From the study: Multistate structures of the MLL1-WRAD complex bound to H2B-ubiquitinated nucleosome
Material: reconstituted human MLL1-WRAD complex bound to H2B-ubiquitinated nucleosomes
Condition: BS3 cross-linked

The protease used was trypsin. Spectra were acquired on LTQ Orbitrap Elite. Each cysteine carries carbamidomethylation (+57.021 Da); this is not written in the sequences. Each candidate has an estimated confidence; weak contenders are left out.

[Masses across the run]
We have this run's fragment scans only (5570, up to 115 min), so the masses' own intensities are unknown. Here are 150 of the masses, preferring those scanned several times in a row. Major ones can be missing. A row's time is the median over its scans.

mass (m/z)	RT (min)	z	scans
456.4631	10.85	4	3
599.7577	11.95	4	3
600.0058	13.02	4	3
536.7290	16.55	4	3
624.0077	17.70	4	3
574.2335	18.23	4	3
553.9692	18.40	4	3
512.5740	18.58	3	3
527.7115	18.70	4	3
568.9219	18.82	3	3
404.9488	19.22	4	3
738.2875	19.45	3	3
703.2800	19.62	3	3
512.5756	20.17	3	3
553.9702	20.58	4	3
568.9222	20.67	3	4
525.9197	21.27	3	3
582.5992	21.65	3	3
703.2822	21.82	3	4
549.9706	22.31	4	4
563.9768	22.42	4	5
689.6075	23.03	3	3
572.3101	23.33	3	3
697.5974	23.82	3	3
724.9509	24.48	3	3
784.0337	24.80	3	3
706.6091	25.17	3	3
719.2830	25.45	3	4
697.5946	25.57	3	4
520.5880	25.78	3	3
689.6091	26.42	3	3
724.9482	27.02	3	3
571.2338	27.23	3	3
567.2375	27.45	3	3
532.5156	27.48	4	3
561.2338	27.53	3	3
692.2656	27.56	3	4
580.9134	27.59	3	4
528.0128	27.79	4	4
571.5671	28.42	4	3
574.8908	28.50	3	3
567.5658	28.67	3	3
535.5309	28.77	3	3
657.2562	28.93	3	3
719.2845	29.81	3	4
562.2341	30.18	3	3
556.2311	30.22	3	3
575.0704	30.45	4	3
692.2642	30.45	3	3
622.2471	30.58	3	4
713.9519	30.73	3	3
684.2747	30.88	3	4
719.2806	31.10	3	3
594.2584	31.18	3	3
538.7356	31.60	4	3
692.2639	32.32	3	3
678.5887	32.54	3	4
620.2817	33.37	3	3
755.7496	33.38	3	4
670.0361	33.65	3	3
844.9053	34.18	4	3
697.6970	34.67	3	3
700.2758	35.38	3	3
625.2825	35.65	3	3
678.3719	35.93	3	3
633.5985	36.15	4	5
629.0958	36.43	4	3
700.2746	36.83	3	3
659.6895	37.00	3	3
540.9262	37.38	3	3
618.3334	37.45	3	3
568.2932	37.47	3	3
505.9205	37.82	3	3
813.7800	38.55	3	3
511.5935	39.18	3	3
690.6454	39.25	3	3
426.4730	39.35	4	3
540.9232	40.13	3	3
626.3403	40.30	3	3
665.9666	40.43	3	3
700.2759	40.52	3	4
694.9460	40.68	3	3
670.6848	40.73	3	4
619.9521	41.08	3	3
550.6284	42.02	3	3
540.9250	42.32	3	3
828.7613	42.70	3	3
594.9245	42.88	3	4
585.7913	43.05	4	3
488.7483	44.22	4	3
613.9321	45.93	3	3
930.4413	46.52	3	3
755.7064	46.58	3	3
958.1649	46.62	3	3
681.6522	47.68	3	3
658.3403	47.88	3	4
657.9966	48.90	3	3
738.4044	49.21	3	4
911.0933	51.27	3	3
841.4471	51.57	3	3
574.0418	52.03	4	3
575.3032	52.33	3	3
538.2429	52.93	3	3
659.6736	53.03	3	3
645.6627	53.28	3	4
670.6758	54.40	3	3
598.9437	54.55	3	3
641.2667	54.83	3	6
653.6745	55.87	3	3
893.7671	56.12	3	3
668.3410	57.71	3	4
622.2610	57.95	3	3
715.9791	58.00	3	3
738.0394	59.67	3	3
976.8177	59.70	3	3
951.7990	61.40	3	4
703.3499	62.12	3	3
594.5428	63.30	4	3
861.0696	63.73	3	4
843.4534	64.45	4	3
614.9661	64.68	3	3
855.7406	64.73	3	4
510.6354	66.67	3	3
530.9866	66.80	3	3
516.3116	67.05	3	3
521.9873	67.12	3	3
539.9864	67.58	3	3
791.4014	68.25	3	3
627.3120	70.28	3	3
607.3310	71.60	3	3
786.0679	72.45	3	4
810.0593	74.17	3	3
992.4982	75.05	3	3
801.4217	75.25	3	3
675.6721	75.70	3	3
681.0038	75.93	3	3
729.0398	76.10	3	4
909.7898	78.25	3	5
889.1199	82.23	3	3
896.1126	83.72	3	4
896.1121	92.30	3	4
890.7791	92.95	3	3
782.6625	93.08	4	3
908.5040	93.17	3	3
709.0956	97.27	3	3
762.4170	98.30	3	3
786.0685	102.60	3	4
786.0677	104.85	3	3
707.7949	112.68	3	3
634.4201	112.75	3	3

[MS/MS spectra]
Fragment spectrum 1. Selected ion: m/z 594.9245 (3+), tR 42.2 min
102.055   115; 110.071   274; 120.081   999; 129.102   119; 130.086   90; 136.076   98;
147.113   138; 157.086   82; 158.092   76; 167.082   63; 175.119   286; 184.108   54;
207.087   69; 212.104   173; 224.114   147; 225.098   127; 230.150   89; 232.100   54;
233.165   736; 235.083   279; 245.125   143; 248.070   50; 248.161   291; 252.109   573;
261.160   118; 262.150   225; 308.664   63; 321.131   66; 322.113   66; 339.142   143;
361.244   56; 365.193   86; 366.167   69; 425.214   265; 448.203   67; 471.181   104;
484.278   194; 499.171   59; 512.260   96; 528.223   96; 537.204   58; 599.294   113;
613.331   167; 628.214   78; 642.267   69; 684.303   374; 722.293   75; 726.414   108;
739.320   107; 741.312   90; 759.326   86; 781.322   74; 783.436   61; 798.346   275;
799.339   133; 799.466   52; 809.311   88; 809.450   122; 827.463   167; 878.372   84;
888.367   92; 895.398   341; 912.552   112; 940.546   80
Interpretation: FINHSCEPNCYSRV (99%)
From: Histone-lysine N-methyltransferase 2A (KMT2A, Q03164)
Peak annotations: 102.055 [immonium E], 110.071 [immonium H], 120.081 [immonium F], 136.076 [immonium Y], 233.165 [a2], 261.160 [b2], 321.131 [int NHS-H2O], 339.142 [int NHS], 365.193 [int INH], 448.203 [y7^2+], 499.171 [int NHSC], 512.260 [b4], 599.294 [b5], 684.303 [y5], 741.312 [b6-H2O], 759.326 [b6], 781.322 [y6-NH3], 798.346 [y6], 878.372 [y7-NH3], 888.367 [b7], 895.398 [y7]

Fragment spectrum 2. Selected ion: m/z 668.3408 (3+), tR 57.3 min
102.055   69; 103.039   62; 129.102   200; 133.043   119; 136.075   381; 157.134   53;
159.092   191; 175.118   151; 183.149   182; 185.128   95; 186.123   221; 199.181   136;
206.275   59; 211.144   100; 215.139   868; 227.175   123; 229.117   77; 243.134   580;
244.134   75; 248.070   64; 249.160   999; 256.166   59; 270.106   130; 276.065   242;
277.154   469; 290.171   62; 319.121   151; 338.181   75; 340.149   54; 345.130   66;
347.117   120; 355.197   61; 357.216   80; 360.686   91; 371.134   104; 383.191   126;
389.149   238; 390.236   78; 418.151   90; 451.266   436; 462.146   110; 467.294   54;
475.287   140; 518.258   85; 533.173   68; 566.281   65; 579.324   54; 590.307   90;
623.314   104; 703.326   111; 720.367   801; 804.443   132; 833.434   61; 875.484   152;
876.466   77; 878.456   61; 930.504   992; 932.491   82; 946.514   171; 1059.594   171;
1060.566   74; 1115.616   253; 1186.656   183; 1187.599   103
Interpretation: LELDCWAGKPIPGDLYR (99%)
From: Set1/Ash2 histone methyltransferase complex subunit ASH2 (ASH2L, Q9UBL3)
Peak annotations: 102.055 [immonium E], 133.043 [immonium C(cam)], 136.075 [immonium Y], 159.092 [immonium W], 175.118 [y1], 183.149 [int PI-CO], 186.123 [int GK], 211.144 [int PI], 215.139 [a2], 229.117 [int LD], 243.134 [b2], 248.070 [int DC-CO], 249.160 [int LY-CO], 270.106 [int PGD], 276.065 [int DC], 277.154 [int LY], 319.121 [int CW-CO], 338.181 [y2], 347.117 [int CW], 360.686 [y6^2+], 383.191 [int IPGD], 389.149 [int LDC], 418.151 [int CWA], 451.266 [y3], 462.146 [int DCW], 623.314 [y5], 720.367 [y6], 930.504 [y8], 1115.616 [y10], 1186.656 [y11]

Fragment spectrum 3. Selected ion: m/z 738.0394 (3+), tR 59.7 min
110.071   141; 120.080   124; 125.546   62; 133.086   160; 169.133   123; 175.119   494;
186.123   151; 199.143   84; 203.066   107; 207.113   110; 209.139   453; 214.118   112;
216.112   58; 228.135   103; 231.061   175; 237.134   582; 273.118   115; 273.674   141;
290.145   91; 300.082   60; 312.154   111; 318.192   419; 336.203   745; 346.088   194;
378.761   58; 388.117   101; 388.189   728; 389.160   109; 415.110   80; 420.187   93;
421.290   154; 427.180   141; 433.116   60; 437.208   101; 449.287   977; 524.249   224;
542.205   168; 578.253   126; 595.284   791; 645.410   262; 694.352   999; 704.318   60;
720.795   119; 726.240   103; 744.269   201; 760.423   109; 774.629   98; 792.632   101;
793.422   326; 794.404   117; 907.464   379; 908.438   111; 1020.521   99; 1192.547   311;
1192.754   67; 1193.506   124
Interpretation: HVVLPVDDDSDLNVVASFDR (99%)
From: Retinoblastoma-binding protein 5 (RBBP5, Q15291)
Peak annotations: 110.071 [immonium H], 120.080 [immonium F], 175.119 [y1], 186.123 [int NV-CO], 199.143 [int VV], 203.066 [int DS], 209.139 [a2], 214.118 [int NV], 228.135 [int LN], 231.061 [int DD], 237.134 [b2], 273.118 [y2-NH3], 273.674 [b5^2+], 290.145 [y2], 312.154 [int PVD], 318.192 [b3-H2O], 336.203 [b3], 346.088 [int DDD], 420.187 [y3-NH3], 421.290 [a4], 427.180 [int PVDD], 449.287 [b4], 524.249 [y4], 578.253 [y5-NH3], 595.284 [y5], 645.410 [b6], 694.352 [y6], 793.422 [y7], 907.464 [y8], 1192.547 [b11]

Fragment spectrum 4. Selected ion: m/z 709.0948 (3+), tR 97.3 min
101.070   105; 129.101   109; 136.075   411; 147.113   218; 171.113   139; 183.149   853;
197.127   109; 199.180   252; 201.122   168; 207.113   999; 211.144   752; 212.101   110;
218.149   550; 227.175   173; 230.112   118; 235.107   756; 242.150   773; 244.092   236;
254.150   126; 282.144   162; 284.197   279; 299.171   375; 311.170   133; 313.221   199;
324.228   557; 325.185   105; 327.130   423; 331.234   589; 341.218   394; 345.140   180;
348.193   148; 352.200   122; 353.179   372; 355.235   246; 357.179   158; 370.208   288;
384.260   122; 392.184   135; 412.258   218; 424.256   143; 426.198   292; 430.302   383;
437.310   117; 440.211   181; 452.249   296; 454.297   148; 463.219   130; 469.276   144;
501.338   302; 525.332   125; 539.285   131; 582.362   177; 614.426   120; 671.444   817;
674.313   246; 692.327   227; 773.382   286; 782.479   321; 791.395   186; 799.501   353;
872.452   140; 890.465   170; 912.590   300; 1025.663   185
Interpretation: AYLDQTVVPILLQGLAVLAK (99%)
From: Protein dpy-30 homolog (DPY30, Q9C005)
Peak annotations: 101.070 [immonium Q], 129.101 [y1-H2O], 136.075 [immonium Y], 147.113 [y1], 171.113 [int GL], 183.149 [int PI-CO], 197.127 [int VP], 199.180 [int IL-CO], 201.122 [y2-NH3], 207.113 [a2], 211.144 [int PI], 212.101 [int QT-H2O], 218.149 [y2], 227.175 [int IL], 230.112 [int QT], 235.107 [b2], 242.150 [int LQ], 244.092 [int DQ], 284.197 [int LAV], 299.171 [int LQG], 313.221 [y3-H2O], 324.228 [int PIL], 327.130 [int DQT-H2O], 331.234 [y3], 341.218 [int GLAV], 345.140 [int DQT], 348.193 [b3], 355.235 [int LLQ], 357.179 [int LDQ], 370.208 [int QGLA], 392.184 [int YLD], 412.258 [int LLQG], 430.302 [y4], 437.310 [int PILL], 463.219 [b4], 501.338 [y5], 614.426 [y6], 671.444 [y7], 674.313 [b6-H2O], 692.327 [b6], 773.382 [b7-H2O], 782.479 [y8-NH3], 791.395 [b7], 799.501 [y8], 872.452 [b8-H2O], 890.465 [b8], 912.590 [y9], 1025.663 [y10]

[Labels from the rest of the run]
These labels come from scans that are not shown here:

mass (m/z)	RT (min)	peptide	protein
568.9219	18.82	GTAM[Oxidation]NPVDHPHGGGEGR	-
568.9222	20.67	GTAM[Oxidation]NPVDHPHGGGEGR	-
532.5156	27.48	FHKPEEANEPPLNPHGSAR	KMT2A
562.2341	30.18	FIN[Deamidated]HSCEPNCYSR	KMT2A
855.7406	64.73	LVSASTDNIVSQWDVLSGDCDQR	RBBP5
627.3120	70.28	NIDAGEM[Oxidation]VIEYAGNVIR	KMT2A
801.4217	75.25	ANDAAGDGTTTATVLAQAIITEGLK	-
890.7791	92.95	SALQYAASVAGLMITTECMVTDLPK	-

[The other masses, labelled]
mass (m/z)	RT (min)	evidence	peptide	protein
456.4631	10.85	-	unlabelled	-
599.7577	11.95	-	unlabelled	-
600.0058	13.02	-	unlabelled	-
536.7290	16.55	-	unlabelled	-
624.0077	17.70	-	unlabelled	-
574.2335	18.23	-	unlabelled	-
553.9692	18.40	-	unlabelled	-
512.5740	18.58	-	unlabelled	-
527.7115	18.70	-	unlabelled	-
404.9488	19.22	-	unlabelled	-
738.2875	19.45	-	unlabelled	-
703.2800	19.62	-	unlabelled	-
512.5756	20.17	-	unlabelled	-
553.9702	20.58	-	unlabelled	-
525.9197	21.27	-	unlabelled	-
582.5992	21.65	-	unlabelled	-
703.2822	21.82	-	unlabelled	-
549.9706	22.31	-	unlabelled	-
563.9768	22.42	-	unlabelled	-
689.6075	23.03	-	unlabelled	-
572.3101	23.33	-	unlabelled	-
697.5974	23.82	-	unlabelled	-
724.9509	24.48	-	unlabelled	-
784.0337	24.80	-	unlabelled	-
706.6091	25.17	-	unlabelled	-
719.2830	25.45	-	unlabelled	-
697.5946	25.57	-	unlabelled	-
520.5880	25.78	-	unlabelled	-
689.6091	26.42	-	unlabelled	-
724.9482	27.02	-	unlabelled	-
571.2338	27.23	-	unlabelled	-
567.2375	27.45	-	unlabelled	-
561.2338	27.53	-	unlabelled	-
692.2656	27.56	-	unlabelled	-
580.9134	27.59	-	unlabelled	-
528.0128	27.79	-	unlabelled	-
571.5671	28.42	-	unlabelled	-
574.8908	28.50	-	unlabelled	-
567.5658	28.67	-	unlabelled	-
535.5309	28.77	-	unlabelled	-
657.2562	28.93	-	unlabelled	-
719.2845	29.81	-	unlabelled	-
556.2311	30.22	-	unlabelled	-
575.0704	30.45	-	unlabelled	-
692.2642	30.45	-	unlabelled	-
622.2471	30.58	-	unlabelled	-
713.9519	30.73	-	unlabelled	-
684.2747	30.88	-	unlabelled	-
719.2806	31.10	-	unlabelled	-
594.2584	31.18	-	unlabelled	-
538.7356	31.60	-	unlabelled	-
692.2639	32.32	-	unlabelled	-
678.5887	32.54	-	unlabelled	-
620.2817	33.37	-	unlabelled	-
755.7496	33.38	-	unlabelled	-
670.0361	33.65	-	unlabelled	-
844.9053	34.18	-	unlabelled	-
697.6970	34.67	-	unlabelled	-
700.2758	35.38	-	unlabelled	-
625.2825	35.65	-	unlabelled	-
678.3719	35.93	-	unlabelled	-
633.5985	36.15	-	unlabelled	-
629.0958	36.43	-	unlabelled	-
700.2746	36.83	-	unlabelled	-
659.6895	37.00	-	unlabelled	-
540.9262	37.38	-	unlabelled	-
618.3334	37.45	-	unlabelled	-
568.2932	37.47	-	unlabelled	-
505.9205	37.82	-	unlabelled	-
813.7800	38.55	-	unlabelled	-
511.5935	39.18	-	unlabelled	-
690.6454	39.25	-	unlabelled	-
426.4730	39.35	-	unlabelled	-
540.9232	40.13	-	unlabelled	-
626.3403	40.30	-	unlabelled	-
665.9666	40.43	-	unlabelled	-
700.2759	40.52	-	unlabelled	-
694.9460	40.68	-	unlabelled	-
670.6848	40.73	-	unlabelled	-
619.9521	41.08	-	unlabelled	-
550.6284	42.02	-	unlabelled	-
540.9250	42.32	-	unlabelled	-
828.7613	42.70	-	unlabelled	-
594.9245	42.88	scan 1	FINHSCEPNCYSRV	KMT2A
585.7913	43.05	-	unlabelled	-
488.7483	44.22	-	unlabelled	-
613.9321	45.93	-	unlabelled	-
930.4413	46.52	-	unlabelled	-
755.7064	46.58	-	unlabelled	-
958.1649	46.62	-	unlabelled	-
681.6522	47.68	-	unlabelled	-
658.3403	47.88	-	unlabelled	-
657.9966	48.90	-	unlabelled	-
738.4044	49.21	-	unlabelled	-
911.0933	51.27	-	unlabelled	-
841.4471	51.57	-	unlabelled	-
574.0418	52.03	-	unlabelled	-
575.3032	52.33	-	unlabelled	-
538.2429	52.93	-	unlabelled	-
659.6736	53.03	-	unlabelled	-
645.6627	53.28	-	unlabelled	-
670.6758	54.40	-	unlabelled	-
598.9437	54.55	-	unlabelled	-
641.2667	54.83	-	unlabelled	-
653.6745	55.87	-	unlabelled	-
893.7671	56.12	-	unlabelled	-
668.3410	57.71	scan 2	LELDCWAGKPIPGDLYR	ASH2L
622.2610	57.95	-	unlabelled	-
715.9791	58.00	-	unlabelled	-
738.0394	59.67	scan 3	HVVLPVDDDSDLNVVASFDR	RBBP5
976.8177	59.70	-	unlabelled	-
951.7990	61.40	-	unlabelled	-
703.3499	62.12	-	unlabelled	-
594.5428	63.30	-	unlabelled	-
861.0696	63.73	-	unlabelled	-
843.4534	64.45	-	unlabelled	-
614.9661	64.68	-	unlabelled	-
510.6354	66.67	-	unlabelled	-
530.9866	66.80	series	probably an ethoxylated polymer, in a series 44.026 Da apart in neutral mass	-
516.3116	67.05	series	probably an ethoxylated polymer, in a series 44.026 Da apart in neutral mass	-
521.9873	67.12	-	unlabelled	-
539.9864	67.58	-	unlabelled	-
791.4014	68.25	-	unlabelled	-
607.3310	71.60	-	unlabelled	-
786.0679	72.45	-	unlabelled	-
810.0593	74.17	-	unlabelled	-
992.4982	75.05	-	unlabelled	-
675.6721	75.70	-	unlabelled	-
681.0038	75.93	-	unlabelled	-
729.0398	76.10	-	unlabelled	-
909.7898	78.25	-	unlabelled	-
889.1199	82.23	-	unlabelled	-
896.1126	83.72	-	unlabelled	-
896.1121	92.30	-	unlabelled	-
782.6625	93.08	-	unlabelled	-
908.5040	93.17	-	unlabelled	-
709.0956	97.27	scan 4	AYLDQTVVPILLQGLAVLAK	DPY30
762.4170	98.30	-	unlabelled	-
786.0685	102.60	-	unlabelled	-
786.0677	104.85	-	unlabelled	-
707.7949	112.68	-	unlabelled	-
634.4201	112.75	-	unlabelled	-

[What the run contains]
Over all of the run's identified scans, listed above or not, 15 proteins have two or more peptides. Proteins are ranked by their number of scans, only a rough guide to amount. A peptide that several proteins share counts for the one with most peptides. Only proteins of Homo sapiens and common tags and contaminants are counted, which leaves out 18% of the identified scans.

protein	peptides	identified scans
Histone-lysine N-methyltransferase 2A (KMT2A, Q03164)	16	137
WD repeat-containing protein 5 (WDR5, P61964)	7	75
Set1/Ash2 histone methyltransferase complex subunit ASH2 (ASH2L, Q9UBL3)	13	37
Retinoblastoma-binding protein 5 (RBBP5, Q15291)	7	16
Hornerin (HRNR, Q86YZ3), a common contaminant	12	15
Keratin, type II cytoskeletal 1 (KRT1, P04264), a common contaminant	6	8
Keratin, type I cytoskeletal 9 (KRT9, P35527), a common contaminant	5	6
Filaggrin-2 (FLG2, Q5D862), a common contaminant	4	5
Protein dpy-30 homolog (DPY30, Q9C005)	4	4
Desmocollin-1 (DSC1, Q08554), a common contaminant	2	3
Suprabasin (SBSN, Q6UWP8)	2	2
Junction plakoglobin (JUP, P14923)	2	2
Keratin, type I cytoskeletal 14 (KRT14, P02533), a common contaminant	2	2
Keratin, type II cytoskeletal 2 epidermal (KRT2, P35908), a common contaminant	2	2
Filaggrin (FLG, P20930), a common contaminant	2	2